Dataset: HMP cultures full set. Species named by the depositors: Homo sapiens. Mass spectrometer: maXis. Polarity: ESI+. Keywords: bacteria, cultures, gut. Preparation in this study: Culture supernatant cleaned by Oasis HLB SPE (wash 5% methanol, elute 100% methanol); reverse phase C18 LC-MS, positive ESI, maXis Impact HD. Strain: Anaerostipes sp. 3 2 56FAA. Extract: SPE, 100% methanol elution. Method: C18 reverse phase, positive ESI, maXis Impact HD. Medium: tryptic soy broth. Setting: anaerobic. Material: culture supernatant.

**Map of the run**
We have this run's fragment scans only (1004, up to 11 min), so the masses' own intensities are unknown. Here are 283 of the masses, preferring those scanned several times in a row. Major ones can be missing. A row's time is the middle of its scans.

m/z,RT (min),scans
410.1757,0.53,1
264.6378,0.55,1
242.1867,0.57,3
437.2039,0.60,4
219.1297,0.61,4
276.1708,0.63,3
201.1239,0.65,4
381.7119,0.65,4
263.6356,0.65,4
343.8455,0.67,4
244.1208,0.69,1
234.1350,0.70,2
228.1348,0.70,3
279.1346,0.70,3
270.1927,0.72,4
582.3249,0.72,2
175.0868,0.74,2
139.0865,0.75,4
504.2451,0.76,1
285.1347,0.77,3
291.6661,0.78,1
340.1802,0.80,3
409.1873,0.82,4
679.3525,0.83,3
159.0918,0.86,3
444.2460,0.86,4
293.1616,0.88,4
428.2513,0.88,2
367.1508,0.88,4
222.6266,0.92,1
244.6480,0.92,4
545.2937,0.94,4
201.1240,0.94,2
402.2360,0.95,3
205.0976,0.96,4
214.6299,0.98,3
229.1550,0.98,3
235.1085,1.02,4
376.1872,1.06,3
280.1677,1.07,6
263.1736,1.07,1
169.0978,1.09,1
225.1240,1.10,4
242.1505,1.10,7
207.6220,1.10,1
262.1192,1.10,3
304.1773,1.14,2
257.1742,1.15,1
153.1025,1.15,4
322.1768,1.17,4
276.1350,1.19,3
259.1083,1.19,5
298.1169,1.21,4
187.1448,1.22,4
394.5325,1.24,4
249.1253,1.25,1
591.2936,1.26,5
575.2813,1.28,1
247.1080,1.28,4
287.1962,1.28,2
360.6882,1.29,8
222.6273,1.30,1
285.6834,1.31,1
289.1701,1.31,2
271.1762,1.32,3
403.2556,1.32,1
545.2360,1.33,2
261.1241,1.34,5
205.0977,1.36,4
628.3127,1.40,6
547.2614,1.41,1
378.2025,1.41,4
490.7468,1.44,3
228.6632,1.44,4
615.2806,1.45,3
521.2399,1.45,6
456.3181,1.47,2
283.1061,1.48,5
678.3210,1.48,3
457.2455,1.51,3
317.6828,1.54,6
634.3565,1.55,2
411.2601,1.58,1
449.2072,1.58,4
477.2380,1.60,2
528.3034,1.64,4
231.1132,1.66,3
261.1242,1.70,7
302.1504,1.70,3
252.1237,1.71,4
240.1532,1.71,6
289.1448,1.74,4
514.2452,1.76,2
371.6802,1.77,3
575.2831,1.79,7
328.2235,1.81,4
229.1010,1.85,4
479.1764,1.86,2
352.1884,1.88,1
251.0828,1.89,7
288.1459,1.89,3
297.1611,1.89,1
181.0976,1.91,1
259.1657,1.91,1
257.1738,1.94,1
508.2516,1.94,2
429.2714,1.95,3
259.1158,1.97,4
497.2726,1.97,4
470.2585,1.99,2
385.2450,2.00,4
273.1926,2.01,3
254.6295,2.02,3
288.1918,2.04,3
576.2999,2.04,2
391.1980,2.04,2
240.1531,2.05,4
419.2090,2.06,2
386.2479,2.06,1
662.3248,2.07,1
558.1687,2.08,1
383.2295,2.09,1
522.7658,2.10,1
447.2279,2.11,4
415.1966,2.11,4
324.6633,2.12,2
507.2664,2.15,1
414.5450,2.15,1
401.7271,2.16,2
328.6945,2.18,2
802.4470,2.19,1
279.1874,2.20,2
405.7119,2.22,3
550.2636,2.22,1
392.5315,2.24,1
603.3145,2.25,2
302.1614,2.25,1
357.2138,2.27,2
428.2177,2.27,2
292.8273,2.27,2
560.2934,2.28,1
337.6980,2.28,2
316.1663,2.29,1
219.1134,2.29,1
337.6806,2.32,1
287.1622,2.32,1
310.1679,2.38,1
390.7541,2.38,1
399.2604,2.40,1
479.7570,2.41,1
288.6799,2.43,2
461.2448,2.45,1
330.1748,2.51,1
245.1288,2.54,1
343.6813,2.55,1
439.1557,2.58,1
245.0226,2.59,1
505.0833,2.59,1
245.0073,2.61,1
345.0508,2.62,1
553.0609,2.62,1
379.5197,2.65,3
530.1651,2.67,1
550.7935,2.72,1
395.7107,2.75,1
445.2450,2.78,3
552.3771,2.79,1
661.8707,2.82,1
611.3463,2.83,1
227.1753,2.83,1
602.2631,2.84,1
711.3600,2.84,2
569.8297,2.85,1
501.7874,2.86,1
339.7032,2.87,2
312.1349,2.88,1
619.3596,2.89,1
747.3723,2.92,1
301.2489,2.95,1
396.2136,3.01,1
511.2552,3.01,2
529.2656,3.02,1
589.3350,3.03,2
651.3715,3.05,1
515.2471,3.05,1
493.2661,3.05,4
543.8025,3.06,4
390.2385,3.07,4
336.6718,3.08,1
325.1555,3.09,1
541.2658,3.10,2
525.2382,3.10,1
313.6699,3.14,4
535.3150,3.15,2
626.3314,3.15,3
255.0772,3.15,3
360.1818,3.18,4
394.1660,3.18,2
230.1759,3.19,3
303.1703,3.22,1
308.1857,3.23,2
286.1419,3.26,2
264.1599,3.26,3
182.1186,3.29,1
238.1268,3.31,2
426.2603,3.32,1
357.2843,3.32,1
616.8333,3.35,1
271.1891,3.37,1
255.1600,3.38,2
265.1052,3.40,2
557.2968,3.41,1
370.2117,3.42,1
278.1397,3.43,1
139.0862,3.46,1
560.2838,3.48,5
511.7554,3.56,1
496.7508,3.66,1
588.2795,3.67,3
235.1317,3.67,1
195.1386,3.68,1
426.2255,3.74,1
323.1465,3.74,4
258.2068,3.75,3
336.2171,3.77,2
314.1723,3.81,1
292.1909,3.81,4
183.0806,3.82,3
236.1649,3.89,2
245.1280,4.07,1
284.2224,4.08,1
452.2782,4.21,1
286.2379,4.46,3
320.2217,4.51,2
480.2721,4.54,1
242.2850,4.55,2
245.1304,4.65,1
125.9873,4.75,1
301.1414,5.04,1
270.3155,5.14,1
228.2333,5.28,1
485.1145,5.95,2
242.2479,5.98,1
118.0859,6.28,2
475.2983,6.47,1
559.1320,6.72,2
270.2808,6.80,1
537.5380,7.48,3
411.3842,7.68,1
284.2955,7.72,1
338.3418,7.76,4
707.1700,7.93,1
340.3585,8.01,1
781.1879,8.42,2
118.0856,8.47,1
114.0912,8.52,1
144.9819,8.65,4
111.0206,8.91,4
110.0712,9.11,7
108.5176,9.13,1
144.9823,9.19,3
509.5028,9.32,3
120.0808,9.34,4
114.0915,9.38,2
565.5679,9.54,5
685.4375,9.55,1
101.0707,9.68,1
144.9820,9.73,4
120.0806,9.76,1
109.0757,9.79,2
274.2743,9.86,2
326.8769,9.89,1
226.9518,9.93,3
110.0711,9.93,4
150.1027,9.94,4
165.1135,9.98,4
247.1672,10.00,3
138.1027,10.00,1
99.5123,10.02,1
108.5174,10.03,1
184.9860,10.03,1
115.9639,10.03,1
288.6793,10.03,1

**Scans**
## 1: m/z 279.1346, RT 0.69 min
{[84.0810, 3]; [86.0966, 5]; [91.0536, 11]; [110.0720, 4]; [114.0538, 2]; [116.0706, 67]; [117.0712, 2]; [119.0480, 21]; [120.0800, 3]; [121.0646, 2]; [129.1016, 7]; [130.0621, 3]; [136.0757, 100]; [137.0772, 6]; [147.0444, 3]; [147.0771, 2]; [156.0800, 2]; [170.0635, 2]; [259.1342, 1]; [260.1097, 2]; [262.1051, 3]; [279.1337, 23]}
C14H18N2O4, [M+H]+: tyrosyl-proline or an isomer (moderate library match). NC(Cc1ccc(O)cc1)C(=O)N1CCCC1C(=O)O. Compound class: Organic acids and derivatives / Carboxylic acids and derivatives.
Fragment ions:
  84.0810 C5H10N+
  86.0966 C5H12N+
  91.0536 C7H7+
  114.0538 C5H8NO2+
  116.0706 C5H10NO2+
  119.0480 C8H7O+
  121.0646 C8H9O+
  136.0757 C8H10NO+
  147.0444 C9H7O2+
  279.1337 C14H19N2O4+ precursor

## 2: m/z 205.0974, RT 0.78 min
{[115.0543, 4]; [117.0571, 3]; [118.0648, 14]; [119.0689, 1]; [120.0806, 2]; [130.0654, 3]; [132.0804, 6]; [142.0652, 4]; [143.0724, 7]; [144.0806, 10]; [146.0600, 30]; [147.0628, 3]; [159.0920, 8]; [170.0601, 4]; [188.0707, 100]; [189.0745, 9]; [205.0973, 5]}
Tryptophan, C11H12N2O2, [M+H]+, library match (level 2). SMILES NC(Cc1c[nH]c2ccccc12)C(=O)O The spectrum does not separate it from O=C(O)CNCc1c[nH]c2ccccc12. (Organoheterocyclic compounds / Indoles and derivatives).
Fragment ions:
  115.0543 C9H7+ (loss of C2H6N2O2)
  118.0648 C8H8N+ (loss of C3H5NO2)
  130.0654 C9H8N+ (loss of C2H5NO2)
  132.0804 C9H10N+ (loss of C2H3NO2)
  142.0652 C10H8N+ (loss of CH5NO2)
  144.0806 C10H10N+ (loss of CH3NO2)
  146.0600 C9H8NO+ (loss of C2H5NO)
  159.0920 C10H11N2+ (loss of CH2O2)
  170.0601 C11H8NO+ (loss of H2O + NH3)
  188.0707 C11H10NO2+ (loss of NH3)
  205.0973 C11H13N2O2+ precursor

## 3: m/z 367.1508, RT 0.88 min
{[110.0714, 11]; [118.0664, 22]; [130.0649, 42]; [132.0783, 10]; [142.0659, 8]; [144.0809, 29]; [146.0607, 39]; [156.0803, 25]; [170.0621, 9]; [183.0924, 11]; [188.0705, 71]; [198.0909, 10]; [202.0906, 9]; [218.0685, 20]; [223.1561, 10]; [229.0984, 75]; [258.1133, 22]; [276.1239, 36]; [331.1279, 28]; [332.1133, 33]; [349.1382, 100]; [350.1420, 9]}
[M+H]+ of C17H22N2O7; probably 1-beta-D-Glucopyranosyl-L-tryptophan, NC(Cc1cn(C2OC(CO)C(O)C(O)C2O)c2ccccc12)C(=O)O or a near isomer.
Fragment ions:
  130.0649 C9H8N+
  142.0659 C10H8N+
  144.0809 C10H10N+
  146.0607 C9H8NO+
  156.0803 C11H10N+
  183.0924 C12H11N2+
  188.0705 C11H10NO2+
  198.0909 C13H12NO+
  218.0685 C11H10N2O3+•
  229.0984 C13H13N2O2+
  258.1133 C15H16NO3+
  276.1239 C15H18NO4+ (loss of C2H5NO3)
  331.1279 C17H19N2O5+ (loss of 2 H2O)
  332.1133 C17H18NO6+ (loss of H2O + NH3)
  349.1382 C17H21N2O6+ (loss of H2O)

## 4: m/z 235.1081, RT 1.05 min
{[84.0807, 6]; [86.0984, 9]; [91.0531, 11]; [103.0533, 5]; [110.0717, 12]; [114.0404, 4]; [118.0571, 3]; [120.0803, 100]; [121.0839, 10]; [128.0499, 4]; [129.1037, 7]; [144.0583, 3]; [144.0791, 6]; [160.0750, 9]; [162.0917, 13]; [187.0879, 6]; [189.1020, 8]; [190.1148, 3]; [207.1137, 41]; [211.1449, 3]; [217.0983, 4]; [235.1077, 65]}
[M+H]+ of C12H14N2O3; probably CYCLO(-PHE-SER), O=C1NC(Cc2ccccc2)C(=O)NC1CO or a near isomer. Likely class: Carboxylic acids and derivatives.
Fragment ions:
  84.0807 C5H10N+
  91.0531 C7H7+
  103.0533 C8H7+
  128.0499 C9H6N+
  160.0750 C10H10NO+ (loss of C2H5NO2)
  162.0917 C10H12NO+ (loss of C2H3NO2)
  187.0879 C11H11N2O+ (loss of CH4O2)
  189.1020 C11H13N2O+ (loss of CH2O2)
  207.1137 C11H15N2O2+ (loss of CO)
  235.1077 C12H15N2O3+ precursor

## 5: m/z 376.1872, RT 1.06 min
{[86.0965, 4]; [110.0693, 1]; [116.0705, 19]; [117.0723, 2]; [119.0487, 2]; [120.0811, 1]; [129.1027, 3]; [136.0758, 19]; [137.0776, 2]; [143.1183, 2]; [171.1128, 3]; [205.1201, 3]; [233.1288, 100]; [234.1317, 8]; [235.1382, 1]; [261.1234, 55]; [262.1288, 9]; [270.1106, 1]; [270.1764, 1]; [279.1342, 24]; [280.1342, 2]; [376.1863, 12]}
[M+H]+ of C19H25N3O5; probably Pro-Tyr-Pro, O=C(NC(Cc1ccc(O)cc1)C(=O)N1CCCC1C(=O)O)C1CCCN1 or a near isomer.
Fragment ions:
  86.0965 C5H12N+
  116.0705 C5H10NO2+
  136.0758 C8H10NO+
  233.1288 C13H17N2O2+
  261.1234 C14H17N2O3+
  279.1342 C14H19N2O4+ (loss of C5H7NO)
  376.1863 C19H26N3O5+ precursor

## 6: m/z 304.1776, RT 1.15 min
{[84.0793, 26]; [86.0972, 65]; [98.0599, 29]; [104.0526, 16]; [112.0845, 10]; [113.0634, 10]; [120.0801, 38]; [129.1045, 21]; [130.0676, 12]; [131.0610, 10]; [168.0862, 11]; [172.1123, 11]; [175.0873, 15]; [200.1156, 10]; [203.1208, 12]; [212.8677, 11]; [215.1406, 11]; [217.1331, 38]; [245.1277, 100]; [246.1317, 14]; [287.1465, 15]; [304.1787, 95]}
[M+H]+ of C15H21N5O2; a weak lead is N=C(N)NCCCC1NC(=O)C(Cc2ccccc2)NC1=O or something close to it. This scan alone may not settle the call.
Fragment ions:
  86.0972 C5H12N+
  98.0599 C5H8NO+
  131.0610 C8H7N2+
  172.1123 C12H14N+
  175.0873 C10H11N2O+
  200.1156 C7H14N5O2+
  215.1406 C13H17N3+•
  217.1331 C13H17N2O+ (loss of C2H5N3O)
  245.1277 C14H17N2O2+ (loss of CH5N3)
  304.1787 C15H22N5O2+ precursor

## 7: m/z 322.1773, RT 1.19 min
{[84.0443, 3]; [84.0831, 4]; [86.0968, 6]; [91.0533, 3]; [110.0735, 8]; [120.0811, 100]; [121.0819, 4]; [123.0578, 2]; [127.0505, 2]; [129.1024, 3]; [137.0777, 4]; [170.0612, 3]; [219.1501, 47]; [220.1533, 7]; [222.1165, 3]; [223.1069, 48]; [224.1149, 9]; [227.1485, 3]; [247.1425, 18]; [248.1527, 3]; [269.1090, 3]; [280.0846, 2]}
[M+H]+ of C16H23N3O4; probably Val-Phe-Gly, CC(C)C(N)C(=O)NC(Cc1ccccc1)C(=O)NCC(=O)O or a near isomer. Likely class: Polypeptides.
Fragment ions:
  86.0968 C5H12N+
  219.1501 C13H19N2O+
  223.1069 C11H15N2O3+ (loss of C5H9NO)
  247.1425 C14H19N2O2+ (loss of C2H5NO2)

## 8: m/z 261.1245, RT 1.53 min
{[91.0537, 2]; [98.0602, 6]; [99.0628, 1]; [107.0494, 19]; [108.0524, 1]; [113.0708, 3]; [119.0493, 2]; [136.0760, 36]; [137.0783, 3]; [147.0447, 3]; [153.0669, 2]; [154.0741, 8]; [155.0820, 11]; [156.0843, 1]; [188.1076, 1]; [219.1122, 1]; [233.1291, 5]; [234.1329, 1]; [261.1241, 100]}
[M+H]+, C14H16N2O3, C1CCN2C(=O)C(Cc3ccc(O)cc3)N=C(O)C12, cyclo(tyrosyl-prolyl) [level 2]. Compound class: Carboxylic acids and derivatives.
Fragment ions:
  91.0537 C7H7+ benzyl/tropylium
  98.0602 C5H8NO+
  107.0494 C7H7O+ hydroxybenzyl
  113.0708 C5H9N2O+
  119.0493 C8H7O+
  136.0760 C8H10NO+ tyrosine immonium
  147.0447 C9H7O2+
  153.0669 C7H9N2O2+ from *C1N=C(O)C2CCCN2C1=O
  154.0741 C7H10N2O2+•
  155.0820 C7H11N2O2+ from *C1N=C(O)C2CCCN2C1=O
  188.1076 C12H14NO+ (loss of C2H3NO2)
  233.1291 C13H17N2O2+ (loss of CO)
  261.1241 C14H17N2O3+ precursor

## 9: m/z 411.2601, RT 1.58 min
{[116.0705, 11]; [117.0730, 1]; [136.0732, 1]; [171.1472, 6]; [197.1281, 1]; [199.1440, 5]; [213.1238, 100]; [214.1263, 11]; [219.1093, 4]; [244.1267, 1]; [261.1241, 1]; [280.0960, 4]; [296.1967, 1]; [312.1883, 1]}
[M+H]+ of C20H34N4O5; probably CC(C)C(N)C(=O)NC(C(=O)N1CCCC1C(=O)N1CCCC1C(=O)O)C(C)C or a near isomer. Likely class: Polypeptides.
Fragment ions:
  116.0705 C5H10NO2+
  199.1440 C10H19N2O2+
  213.1238 C10H17N2O3+

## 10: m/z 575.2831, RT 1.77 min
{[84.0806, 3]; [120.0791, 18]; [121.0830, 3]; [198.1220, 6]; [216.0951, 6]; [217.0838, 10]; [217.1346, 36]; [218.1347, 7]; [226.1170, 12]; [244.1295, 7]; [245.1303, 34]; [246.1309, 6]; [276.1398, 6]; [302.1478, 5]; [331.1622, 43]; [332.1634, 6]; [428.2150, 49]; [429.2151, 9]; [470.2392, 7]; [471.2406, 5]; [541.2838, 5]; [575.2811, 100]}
[M+H]+ of C27H38N6O8; probably NC(=O)CCC(NC(=O)C1CCCN1C(=O)C1CCCN1C(=O)C(N)Cc1ccccc1)C(=O)NC(CO)C(=O)O or a near isomer. Likely class: Polypeptides.
Fragment ions:
  84.0806 C5H10N+
  198.1220 C7H14N6O+•
  217.0838 C9H9N6O+
  217.1346 C13H17N2O+
  244.1295 C10H18N3O4+
  276.1398 C19H18NO+
  331.1622 C13H23N4O6+
  429.2151 C22H29N4O5+
  470.2392 C24H32N5O5+
  575.2811 C27H39N6O8+ precursor

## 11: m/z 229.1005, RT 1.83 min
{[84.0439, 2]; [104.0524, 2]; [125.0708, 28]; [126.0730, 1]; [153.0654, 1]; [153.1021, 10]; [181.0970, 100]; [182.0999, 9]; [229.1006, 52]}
[M+H]+ of C10H16N2O2S; a weak lead is cyclo(methionylpropyl), CSCCC1NC(=O)C2CCCN2C1=O or something close to it.
Fragment ions:
  125.0708 C6H9N2O+
  153.1021 C8H13N2O+ (loss of C2H4OS)
  181.0970 C9H13N2O2+ (loss of CH4S)
  229.1006 C10H17N2O2S+ precursor

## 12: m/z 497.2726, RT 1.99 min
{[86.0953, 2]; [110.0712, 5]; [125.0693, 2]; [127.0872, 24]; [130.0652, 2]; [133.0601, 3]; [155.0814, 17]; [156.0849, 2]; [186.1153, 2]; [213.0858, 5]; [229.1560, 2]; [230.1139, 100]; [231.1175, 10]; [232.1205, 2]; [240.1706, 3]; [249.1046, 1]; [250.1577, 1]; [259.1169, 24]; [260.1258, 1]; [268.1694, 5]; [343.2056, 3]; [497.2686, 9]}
[M+H]+ of C22H36N6O7; a weak lead is CCC(C)C(NC(=O)C1CCCN1C(=O)CN)C(=O)N1CCCC1C(=O)NC(CC(N)=O)C(=O)O or something close to it. Likely class: Polypeptides.
Fragment ions:
  110.0712 C5H8N3+
  127.0872 C6H11N2O+
  155.0814 C7H11N2O2+
  230.1139 C9H16N3O4+
  268.1694 C18H22NO+
  497.2686 C22H37N6O7+ precursor

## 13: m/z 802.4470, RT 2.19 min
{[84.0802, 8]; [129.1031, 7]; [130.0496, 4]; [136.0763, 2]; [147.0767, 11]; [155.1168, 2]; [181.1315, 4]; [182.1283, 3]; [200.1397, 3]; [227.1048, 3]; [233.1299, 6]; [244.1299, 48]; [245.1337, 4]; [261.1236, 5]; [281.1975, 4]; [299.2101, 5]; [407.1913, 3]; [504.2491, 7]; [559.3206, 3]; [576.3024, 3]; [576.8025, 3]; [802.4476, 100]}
[M+H]+ of C38H59N9O10; a weak lead is CC(NC(=O)C(N)CCCCN)C(=O)NC(C(=O)N1CCCC1C(=O)NC(Cc1ccc(O)cc1)C(=O)N1CCCC1C(=O)NC(CCC(N)=O)C(=O)O)C(C)C or something close to it. Likely class: Carboxylic acids and derivatives.
Fragment ions:
  84.0802 C5H10N+
  129.1031 C6H13N2O+
  130.0496 C5H8NO3+
  136.0763 C8H10NO+
  147.0767 C5H11N2O3+
  182.1283 C9H16N3O+
  200.1397 C9H18N3O2+
  233.1299 C13H17N2O2+
  261.1236 C14H17N2O3+
  802.4476 C38H60N9O10+ precursor

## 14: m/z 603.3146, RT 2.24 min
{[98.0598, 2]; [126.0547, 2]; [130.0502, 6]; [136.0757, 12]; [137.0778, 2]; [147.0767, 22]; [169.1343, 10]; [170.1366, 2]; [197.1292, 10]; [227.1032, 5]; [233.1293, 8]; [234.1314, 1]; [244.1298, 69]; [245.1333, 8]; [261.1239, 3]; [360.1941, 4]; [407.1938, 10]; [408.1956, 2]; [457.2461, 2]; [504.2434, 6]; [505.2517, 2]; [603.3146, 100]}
[M+H]+ of C29H42N6O8; probably CC(C)C(N)C(=O)N1CCCC1C(=O)NC(Cc1ccc(O)cc1)C(=O)N1CCCC1C(=O)NC(CCC(N)=O)C(=O)O or a near isomer. Likely class: Polypeptides.
Fragment ions:
  130.0502 C5H8NO3+
  136.0757 C8H10NO+
  147.0767 C5H11N2O3+
  169.1343 C9H17N2O+
  197.1292 C10H17N2O2+
  233.1293 C13H17N2O2+
  244.1298 C10H18N3O4+
  261.1239 C14H17N2O3+
  504.2434 C24H34N5O7+ (loss of C5H9NO)
  603.3146 C29H43N6O8+ precursor

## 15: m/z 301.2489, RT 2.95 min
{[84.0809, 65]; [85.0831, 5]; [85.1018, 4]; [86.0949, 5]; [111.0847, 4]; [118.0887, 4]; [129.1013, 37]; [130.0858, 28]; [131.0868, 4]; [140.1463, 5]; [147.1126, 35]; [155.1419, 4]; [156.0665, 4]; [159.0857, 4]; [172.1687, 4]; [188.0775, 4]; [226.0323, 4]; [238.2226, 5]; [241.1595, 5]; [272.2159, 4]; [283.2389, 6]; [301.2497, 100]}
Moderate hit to Lys-C10:0, CCCCCCCCCC(=O)NC(CCCCN)C(=O)O; C16H32N2O3 as [M+H]+. The formula is firmer than the structure. Alternative with the same formula: C10:0 N-Acyl Lysine (CCCCCCCCCC(=O)NCCCCC(N)C(=O)O).
Fragment ions:
  84.0809 C5H10N+
  85.1018 C6H13+
  129.1013 C6H13N2O+
  130.0858 C6H12NO2+
  147.1126 C6H15N2O2+
  155.1419 C10H19O+
  172.1687 C10H22NO+
  283.2389 C16H31N2O2+ (loss of H2O)
  301.2497 C16H33N2O3+ precursor

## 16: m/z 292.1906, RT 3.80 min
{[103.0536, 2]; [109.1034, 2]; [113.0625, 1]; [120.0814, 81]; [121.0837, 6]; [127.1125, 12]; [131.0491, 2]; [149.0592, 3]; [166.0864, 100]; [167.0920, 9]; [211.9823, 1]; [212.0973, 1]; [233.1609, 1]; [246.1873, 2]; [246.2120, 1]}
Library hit: Phe-C8:0; C17H25NO3; [M+H]+; CCCCCCCC(=O)NC(Cc1ccccc1)C(=O)O.
Fragment ions:
  103.0536 C8H7+
  127.1125 C8H15O+ from *C(=O)CCCCCCC
  131.0491 C9H7O+
  149.0592 C9H9O2+ from *C(Cc1ccccc1)C(=O)O
  166.0864 C9H12NO2+ from *NC(Cc1ccccc1)C(=O)O

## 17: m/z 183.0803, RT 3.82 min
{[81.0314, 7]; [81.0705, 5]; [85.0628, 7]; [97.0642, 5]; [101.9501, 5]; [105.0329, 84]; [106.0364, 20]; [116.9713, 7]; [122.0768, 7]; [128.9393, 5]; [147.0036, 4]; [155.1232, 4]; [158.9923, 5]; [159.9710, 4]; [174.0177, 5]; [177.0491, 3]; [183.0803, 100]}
[M+H]+ of C13H10O, probably Benzophenone, O=C(c1ccccc1)c1ccccc1. Likely class: Benzene and substituted derivatives. This scan alone may not settle the call.
Fragment ions:
  105.0329 C7H5O+ benzoyl
  183.0803 C13H11O+ precursor
Chance of each structure for C13H10O [M+H]+:
  Benzophenone, O=C(c1ccccc1)c1ccccc1 (81%)
  something else (19%)

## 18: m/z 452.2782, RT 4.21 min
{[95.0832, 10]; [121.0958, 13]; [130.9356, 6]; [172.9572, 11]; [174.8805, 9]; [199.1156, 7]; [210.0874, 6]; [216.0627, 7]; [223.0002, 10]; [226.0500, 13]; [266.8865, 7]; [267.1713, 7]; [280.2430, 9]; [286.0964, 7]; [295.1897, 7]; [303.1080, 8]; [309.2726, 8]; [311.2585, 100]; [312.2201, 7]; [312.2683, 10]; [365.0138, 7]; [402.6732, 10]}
Level 3: LPE 16:1 | C21H42NO7P | [M+H]+.
Fragment ions:
  210.0874 C7H17NO4P+
  216.0627 C5H15NO6P+
  223.0002 C6H8O7P+
  267.1713 C12H28O4P+
  311.2585 C19H35O3+

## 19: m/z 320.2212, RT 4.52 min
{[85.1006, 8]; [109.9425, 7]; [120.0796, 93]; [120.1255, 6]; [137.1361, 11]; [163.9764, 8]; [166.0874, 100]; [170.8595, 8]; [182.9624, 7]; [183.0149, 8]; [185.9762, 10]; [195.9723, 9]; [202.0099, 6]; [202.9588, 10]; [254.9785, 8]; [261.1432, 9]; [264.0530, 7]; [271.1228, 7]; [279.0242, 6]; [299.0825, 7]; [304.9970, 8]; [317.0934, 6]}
[M+H]+ of C19H29NO3; probably Phe-C10:0, CCCCCCCCCC(=O)NC(Cc1ccccc1)C(=O)O or a near isomer. Likely class: Carboxylic acids and derivatives.
Fragment ions:
  85.1006 C6H13+
  166.0874 C9H12NO2+
Chance of each structure for C19H29NO3 [M+H]+:
  Phe-C10:0, CCCCCCCCCC(=O)NC(Cc1ccccc1)C(=O)O (43%)
  2-(3,7-dimethyloctanoylamino)-3-phenylpropanoic acid, CC(C)CCCC(C)CC(=O)NC(Cc1ccccc1)C(=O)O (4%)
  something else (53%)

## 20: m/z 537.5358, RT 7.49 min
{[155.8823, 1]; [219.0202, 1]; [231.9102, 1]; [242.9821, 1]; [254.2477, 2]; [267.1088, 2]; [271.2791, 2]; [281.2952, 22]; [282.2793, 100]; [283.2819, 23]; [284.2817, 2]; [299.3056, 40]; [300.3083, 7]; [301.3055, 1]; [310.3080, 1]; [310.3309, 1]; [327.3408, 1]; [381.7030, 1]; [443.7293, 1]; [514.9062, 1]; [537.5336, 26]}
[M+H]+ of C34H68N2O2; a weak lead is N-[2-(hexadecanoylamino)ethyl]hexadecanamide, CCCCCCCCCCCCCCCC(=O)NCCNC(=O)CCCCCCCCCCCCCCC or something close to it. Likely class: Fatty Acyls.
Fragment ions:
  281.2952 C18H37N2+
  282.2793 C18H36NO+
  299.3056 C18H39N2O+
  537.5336 C34H69N2O2+ precursor

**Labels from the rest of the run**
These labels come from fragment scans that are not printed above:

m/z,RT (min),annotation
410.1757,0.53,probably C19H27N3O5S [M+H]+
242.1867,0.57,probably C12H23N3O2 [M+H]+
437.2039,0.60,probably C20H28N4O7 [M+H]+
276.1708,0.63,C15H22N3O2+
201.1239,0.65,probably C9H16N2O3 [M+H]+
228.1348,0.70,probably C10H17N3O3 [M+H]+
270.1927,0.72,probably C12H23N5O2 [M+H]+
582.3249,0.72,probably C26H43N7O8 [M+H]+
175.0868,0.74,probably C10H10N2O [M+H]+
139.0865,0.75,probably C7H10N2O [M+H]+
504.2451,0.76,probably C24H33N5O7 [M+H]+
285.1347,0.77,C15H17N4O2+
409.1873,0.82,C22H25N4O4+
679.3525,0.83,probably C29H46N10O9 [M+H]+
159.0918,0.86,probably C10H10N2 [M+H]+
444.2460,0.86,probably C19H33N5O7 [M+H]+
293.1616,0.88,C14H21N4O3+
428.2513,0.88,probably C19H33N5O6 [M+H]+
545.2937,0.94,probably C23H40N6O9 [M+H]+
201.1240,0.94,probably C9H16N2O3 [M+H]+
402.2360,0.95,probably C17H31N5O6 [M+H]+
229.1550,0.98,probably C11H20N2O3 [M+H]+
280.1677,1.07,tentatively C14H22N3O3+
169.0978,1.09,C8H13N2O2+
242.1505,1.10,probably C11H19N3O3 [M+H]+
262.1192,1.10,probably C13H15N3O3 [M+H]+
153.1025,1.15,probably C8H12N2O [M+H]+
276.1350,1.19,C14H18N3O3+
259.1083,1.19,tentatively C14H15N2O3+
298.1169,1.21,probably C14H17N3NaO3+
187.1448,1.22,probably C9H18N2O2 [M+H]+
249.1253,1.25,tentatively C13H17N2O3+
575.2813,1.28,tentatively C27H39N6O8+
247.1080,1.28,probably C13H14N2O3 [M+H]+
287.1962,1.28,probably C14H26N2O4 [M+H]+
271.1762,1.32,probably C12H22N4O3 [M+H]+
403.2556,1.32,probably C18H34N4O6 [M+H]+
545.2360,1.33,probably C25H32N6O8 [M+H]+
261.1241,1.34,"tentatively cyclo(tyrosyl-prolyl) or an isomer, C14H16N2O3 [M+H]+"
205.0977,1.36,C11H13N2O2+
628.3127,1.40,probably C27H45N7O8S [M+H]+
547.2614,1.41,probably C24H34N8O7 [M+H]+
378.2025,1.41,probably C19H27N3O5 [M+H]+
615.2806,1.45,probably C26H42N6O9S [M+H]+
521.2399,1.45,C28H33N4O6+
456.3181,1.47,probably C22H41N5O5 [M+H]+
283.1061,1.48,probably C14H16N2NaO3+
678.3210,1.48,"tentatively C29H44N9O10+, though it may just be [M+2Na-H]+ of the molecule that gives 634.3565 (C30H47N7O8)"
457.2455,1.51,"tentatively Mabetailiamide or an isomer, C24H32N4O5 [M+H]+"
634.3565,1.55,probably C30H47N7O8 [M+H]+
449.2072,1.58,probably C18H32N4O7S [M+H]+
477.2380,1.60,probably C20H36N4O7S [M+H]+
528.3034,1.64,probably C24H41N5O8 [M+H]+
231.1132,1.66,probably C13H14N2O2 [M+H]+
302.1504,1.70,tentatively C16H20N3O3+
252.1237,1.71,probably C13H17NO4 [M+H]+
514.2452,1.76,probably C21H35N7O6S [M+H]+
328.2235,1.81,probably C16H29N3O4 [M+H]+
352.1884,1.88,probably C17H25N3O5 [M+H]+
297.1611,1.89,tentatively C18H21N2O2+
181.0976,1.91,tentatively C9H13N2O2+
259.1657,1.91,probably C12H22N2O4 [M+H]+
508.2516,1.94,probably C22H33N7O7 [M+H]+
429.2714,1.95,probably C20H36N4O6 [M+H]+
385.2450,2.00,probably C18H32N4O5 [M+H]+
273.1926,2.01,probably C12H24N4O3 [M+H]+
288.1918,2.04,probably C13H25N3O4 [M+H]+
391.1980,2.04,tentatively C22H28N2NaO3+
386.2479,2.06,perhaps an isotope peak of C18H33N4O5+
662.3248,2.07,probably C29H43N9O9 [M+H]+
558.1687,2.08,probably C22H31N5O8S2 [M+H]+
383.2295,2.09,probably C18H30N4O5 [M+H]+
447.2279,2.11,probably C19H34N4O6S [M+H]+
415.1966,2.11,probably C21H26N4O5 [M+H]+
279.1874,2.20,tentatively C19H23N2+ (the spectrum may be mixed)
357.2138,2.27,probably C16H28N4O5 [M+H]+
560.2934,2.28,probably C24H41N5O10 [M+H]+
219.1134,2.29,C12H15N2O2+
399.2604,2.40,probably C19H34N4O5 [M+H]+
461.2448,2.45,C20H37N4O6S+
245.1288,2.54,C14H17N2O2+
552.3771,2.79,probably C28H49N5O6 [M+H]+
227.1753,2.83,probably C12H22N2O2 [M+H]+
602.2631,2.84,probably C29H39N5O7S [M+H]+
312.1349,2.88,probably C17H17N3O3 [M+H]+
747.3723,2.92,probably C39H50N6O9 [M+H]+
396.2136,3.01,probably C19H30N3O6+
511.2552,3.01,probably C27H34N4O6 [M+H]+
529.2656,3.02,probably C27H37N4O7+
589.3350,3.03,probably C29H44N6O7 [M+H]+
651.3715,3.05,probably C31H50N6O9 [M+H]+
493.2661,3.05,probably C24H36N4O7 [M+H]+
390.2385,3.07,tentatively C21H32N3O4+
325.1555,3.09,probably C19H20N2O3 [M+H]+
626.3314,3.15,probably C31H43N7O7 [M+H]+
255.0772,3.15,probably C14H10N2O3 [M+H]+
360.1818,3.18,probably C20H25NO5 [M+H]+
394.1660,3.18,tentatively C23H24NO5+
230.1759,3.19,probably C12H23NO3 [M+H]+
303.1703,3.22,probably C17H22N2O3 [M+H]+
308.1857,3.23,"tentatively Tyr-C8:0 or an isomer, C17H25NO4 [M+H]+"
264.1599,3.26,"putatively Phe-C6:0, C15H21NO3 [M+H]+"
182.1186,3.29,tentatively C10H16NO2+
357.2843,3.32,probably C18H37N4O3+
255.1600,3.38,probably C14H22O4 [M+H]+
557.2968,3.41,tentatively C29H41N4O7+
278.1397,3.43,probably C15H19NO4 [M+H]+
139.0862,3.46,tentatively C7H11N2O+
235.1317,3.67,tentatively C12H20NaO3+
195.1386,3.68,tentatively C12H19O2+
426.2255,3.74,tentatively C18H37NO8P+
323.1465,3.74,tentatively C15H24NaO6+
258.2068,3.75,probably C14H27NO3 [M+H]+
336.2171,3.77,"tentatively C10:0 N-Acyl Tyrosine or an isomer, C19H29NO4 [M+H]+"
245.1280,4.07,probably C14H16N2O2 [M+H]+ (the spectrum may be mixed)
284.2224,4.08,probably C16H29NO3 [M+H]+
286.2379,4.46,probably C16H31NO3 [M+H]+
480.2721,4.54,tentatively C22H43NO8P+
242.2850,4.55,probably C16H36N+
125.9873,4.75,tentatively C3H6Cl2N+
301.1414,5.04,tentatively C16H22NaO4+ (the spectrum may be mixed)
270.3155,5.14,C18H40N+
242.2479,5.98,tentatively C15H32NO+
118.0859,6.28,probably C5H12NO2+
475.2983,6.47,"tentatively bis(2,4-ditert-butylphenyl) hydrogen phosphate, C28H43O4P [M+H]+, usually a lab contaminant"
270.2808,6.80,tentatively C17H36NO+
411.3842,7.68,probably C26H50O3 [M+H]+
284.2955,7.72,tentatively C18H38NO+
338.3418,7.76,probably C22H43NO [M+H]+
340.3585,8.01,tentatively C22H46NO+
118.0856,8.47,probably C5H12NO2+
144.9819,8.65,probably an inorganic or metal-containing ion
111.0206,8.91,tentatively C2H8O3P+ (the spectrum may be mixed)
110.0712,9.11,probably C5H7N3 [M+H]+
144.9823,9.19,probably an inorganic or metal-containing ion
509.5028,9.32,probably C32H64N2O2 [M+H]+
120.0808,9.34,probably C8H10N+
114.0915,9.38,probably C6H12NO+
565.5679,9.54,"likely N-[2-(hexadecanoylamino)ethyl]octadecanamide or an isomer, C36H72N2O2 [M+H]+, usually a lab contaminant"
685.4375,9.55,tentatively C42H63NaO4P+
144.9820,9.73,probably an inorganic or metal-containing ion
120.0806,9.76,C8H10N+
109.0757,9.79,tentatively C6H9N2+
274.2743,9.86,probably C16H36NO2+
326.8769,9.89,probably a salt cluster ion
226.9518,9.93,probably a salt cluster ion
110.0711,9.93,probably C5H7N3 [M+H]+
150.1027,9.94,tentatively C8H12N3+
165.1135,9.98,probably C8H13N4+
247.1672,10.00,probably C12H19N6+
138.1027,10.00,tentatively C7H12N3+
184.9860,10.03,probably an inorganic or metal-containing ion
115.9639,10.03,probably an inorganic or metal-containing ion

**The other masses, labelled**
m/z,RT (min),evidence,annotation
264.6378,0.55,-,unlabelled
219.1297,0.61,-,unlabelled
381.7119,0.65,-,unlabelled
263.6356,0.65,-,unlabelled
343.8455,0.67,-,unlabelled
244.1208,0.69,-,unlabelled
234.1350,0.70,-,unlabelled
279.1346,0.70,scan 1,"tentatively tyrosyl-proline or an isomer, C14H18N2O4 [M+H]+"
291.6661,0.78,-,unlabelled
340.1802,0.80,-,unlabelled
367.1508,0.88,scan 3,"likely 1-beta-D-Glucopyranosyl-L-tryptophan or an isomer, C17H22N2O7 [M+H]+"
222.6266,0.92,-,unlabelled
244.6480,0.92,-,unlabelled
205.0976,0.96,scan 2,"putatively Tryptophan or an isomer, C11H12N2O2 [M+H]+"
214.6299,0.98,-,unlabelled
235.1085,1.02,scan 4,"likely CYCLO(-PHE-SER) or an isomer, C12H14N2O3 [M+H]+"
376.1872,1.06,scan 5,"likely Pro-Tyr-Pro or an isomer, C19H25N3O5 [M+H]+"
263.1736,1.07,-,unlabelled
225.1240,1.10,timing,probably [M+H-NH3]+ of the molecule that gives 242.1505 (C11H19N3O3)
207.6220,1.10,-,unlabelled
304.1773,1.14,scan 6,"tentatively N=C(N)NCCCC1NC(=O)C(Cc2ccccc2)NC1=O or an isomer, C15H21N5O2 [M+H]+"
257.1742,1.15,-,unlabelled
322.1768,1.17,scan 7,"likely Val-Phe-Gly or an isomer, C16H23N3O4 [M+H]+"
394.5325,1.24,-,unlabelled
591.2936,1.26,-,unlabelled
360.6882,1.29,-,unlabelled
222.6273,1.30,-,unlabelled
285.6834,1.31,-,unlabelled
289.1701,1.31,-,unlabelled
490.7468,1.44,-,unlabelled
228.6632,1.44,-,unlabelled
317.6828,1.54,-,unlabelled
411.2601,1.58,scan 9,"likely CC(C)C(N)C(=O)NC(C(=O)N1CCCC1C(=O)N1CCCC1C(=O)O)C(C)C or an isomer, C20H34N4O5 [M+H]+"
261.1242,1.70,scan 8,"putatively cyclo(tyrosyl-prolyl), C14H16N2O3 [M+H]+"
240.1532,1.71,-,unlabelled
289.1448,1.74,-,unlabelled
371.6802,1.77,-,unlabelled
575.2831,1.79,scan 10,"likely NC(=O)CCC(NC(=O)C1CCCN1C(=O)C1CCCN1C(=O)C(N)Cc1ccccc1)C(=O)NC(CO)C(=O)O or an isomer, C27H38N6O8 [M+H]+"
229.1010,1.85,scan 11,"tentatively cyclo(methionylpropyl) or an isomer, C10H16N2O2S [M+H]+"
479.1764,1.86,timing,probably [2M+Na]+ of the molecule that gives 229.1010 (tentatively cyclo(methionylpropyl) or an isomer)
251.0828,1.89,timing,probably [M+Na]+ of the molecule that gives 229.1010 (tentatively cyclo(methionylpropyl) or an isomer)
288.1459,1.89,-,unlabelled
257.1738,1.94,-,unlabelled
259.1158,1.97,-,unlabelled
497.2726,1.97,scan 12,"tentatively CCC(C)C(NC(=O)C1CCCN1C(=O)CN)C(=O)N1CCCC1C(=O)NC(CC(N)=O)C(=O)O or an isomer, C22H36N6O7 [M+H]+"
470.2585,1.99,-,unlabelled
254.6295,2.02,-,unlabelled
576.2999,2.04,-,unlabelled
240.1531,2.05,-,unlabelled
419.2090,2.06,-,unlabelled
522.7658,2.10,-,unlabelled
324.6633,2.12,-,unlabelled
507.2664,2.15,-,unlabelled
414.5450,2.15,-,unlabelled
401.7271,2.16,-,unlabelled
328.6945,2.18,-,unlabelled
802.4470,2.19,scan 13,"tentatively CC(NC(=O)C(N)CCCCN)C(=O)NC(C(=O)N1CCCC1C(=O)NC(Cc1ccc(O)cc1)C(=O)N1CCCC1C(=O)NC(CCC(N)=O)C(=O)O)C(C)C or an isomer, C38H59N9O10 [M+H]+"
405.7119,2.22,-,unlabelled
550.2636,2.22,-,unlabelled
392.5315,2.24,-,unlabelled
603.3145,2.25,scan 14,"likely CC(C)C(N)C(=O)N1CCCC1C(=O)NC(Cc1ccc(O)cc1)C(=O)N1CCCC1C(=O)NC(CCC(N)=O)C(=O)O or an isomer, C29H42N6O8 [M+H]+"
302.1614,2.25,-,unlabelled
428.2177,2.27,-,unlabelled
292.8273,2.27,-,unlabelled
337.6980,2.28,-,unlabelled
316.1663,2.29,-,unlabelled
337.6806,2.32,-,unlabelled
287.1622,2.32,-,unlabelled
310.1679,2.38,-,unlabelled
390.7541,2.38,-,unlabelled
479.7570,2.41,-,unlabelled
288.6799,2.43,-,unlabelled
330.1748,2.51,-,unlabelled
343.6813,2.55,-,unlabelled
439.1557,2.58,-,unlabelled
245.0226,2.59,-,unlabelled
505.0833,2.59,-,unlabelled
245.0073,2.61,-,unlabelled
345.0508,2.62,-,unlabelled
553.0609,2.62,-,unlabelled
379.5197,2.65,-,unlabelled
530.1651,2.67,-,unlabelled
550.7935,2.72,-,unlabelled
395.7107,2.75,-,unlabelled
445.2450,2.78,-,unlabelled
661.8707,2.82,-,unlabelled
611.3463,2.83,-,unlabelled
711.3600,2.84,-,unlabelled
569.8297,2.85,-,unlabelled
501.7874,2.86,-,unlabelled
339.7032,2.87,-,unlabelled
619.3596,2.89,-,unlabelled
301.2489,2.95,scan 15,"tentatively Lys-C10:0 or an isomer, C16H32N2O3 [M+H]+"
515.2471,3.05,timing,probably [M+Na]+ of the molecule that gives 493.2661 (C24H36N4O7)
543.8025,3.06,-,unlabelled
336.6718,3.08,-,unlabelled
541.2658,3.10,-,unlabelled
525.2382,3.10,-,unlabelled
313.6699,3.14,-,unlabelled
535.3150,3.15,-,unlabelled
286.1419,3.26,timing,probably [M+Na]+ of the molecule that gives 264.1599 (putatively Phe-C6:0)
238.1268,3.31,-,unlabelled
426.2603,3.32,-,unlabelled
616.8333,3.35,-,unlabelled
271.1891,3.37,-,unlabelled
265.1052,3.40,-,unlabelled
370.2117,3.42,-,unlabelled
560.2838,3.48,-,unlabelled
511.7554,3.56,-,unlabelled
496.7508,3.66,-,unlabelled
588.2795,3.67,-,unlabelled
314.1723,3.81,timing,probably [M+Na]+ of the molecule that gives 292.1909 (putatively Phe-C8:0)
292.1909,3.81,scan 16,"putatively Phe-C8:0, C17H25NO3 [M+H]+"
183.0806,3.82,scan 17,"likely Benzophenone, C13H10O [M+H]+, usually a lab contaminant"
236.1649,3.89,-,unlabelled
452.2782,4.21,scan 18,"LPE 16:1, C21H42NO7P [M+H]+"
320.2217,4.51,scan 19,"likely Phe-C10:0 or an isomer, C19H29NO3 [M+H]+"
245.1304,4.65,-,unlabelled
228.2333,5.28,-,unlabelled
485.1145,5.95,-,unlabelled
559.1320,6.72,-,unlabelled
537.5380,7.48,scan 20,"tentatively N-[2-(hexadecanoylamino)ethyl]hexadecanamide or an isomer, C34H68N2O2 [M+H]+, usually a lab contaminant"
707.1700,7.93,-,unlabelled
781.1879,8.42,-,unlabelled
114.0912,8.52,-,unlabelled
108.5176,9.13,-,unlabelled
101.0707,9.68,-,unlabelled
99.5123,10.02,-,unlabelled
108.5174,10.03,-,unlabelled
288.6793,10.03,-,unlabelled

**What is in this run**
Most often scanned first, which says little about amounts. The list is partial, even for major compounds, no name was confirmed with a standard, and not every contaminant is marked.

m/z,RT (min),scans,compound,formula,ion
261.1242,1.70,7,putatively cyclo(tyrosyl-prolyl),C14H16N2O3,[M+H]+
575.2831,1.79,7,likely NC(=O)CCC(NC(=O)C1CCCN1C(=O)C1CCCN1C(=O)C(N)Cc1ccccc1)C(=O)NC(CO)C(=O)O or an isomer,C27H38N6O8,[M+H]+
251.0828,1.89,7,tentatively cyclo(methionylpropyl) or an isomer,C10H16N2O2S,probably [M+Na]+
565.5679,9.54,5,"likely N-[2-(hexadecanoylamino)ethyl]octadecanamide or an isomer, usually a lab contaminant",C36H72N2O2,[M+H]+
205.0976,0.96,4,putatively Tryptophan or an isomer,C11H12N2O2,[M+H]+
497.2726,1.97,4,tentatively CCC(C)C(NC(=O)C1CCCN1C(=O)CN)C(=O)N1CCCC1C(=O)NC(CC(N)=O)C(=O)O or an isomer,C22H36N6O7,[M+H]+
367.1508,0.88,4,likely 1-beta-D-Glucopyranosyl-L-tryptophan or an isomer,C17H22N2O7,[M+H]+
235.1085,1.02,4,likely CYCLO(-PHE-SER) or an isomer,C12H14N2O3,[M+H]+
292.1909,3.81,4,putatively Phe-C8:0,C17H25NO3,[M+H]+
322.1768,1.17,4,likely Val-Phe-Gly or an isomer,C16H23N3O4,[M+H]+
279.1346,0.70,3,tentatively tyrosyl-proline or an isomer,C14H18N2O4,[M+H]+
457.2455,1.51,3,tentatively Mabetailiamide or an isomer,C24H32N4O5,[M+H]+
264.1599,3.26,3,putatively Phe-C6:0,C15H21NO3,[M+H]+
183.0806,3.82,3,"likely Benzophenone, usually a lab contaminant",C13H10O,[M+H]+
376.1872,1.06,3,likely Pro-Tyr-Pro or an isomer,C19H25N3O5,[M+H]+
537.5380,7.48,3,"tentatively N-[2-(hexadecanoylamino)ethyl]hexadecanamide or an isomer, usually a lab contaminant",C34H68N2O2,[M+H]+
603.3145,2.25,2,likely CC(C)C(N)C(=O)N1CCCC1C(=O)NC(Cc1ccc(O)cc1)C(=O)N1CCCC1C(=O)NC(CCC(N)=O)C(=O)O or an isomer,C29H42N6O8,[M+H]+
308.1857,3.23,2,tentatively Tyr-C8:0 or an isomer,C17H25NO4,[M+H]+
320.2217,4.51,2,likely Phe-C10:0 or an isomer,C19H29NO3,[M+H]+
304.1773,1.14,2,tentatively N=C(N)NCCCC1NC(=O)C(Cc2ccccc2)NC1=O or an isomer,C15H21N5O2,[M+H]+
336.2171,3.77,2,tentatively C10:0 N-Acyl Tyrosine or an isomer,C19H29NO4,[M+H]+
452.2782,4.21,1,LPE 16:1,C21H42NO7P,[M+H]+
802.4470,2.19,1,tentatively CC(NC(=O)C(N)CCCCN)C(=O)NC(C(=O)N1CCCC1C(=O)NC(Cc1ccc(O)cc1)C(=O)N1CCCC1C(=O)NC(CCC(N)=O)C(=O)O)C(C)C or an isomer,C38H59N9O10,[M+H]+
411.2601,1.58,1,likely CC(C)C(N)C(=O)NC(C(=O)N1CCCC1C(=O)N1CCCC1C(=O)O)C(C)C or an isomer,C20H34N4O5,[M+H]+
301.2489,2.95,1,tentatively Lys-C10:0 or an isomer,C16H32N2O3,[M+H]+
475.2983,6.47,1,"tentatively bis(2,4-ditert-butylphenyl) hydrogen phosphate, usually a lab contaminant",C28H43O4P,[M+H]+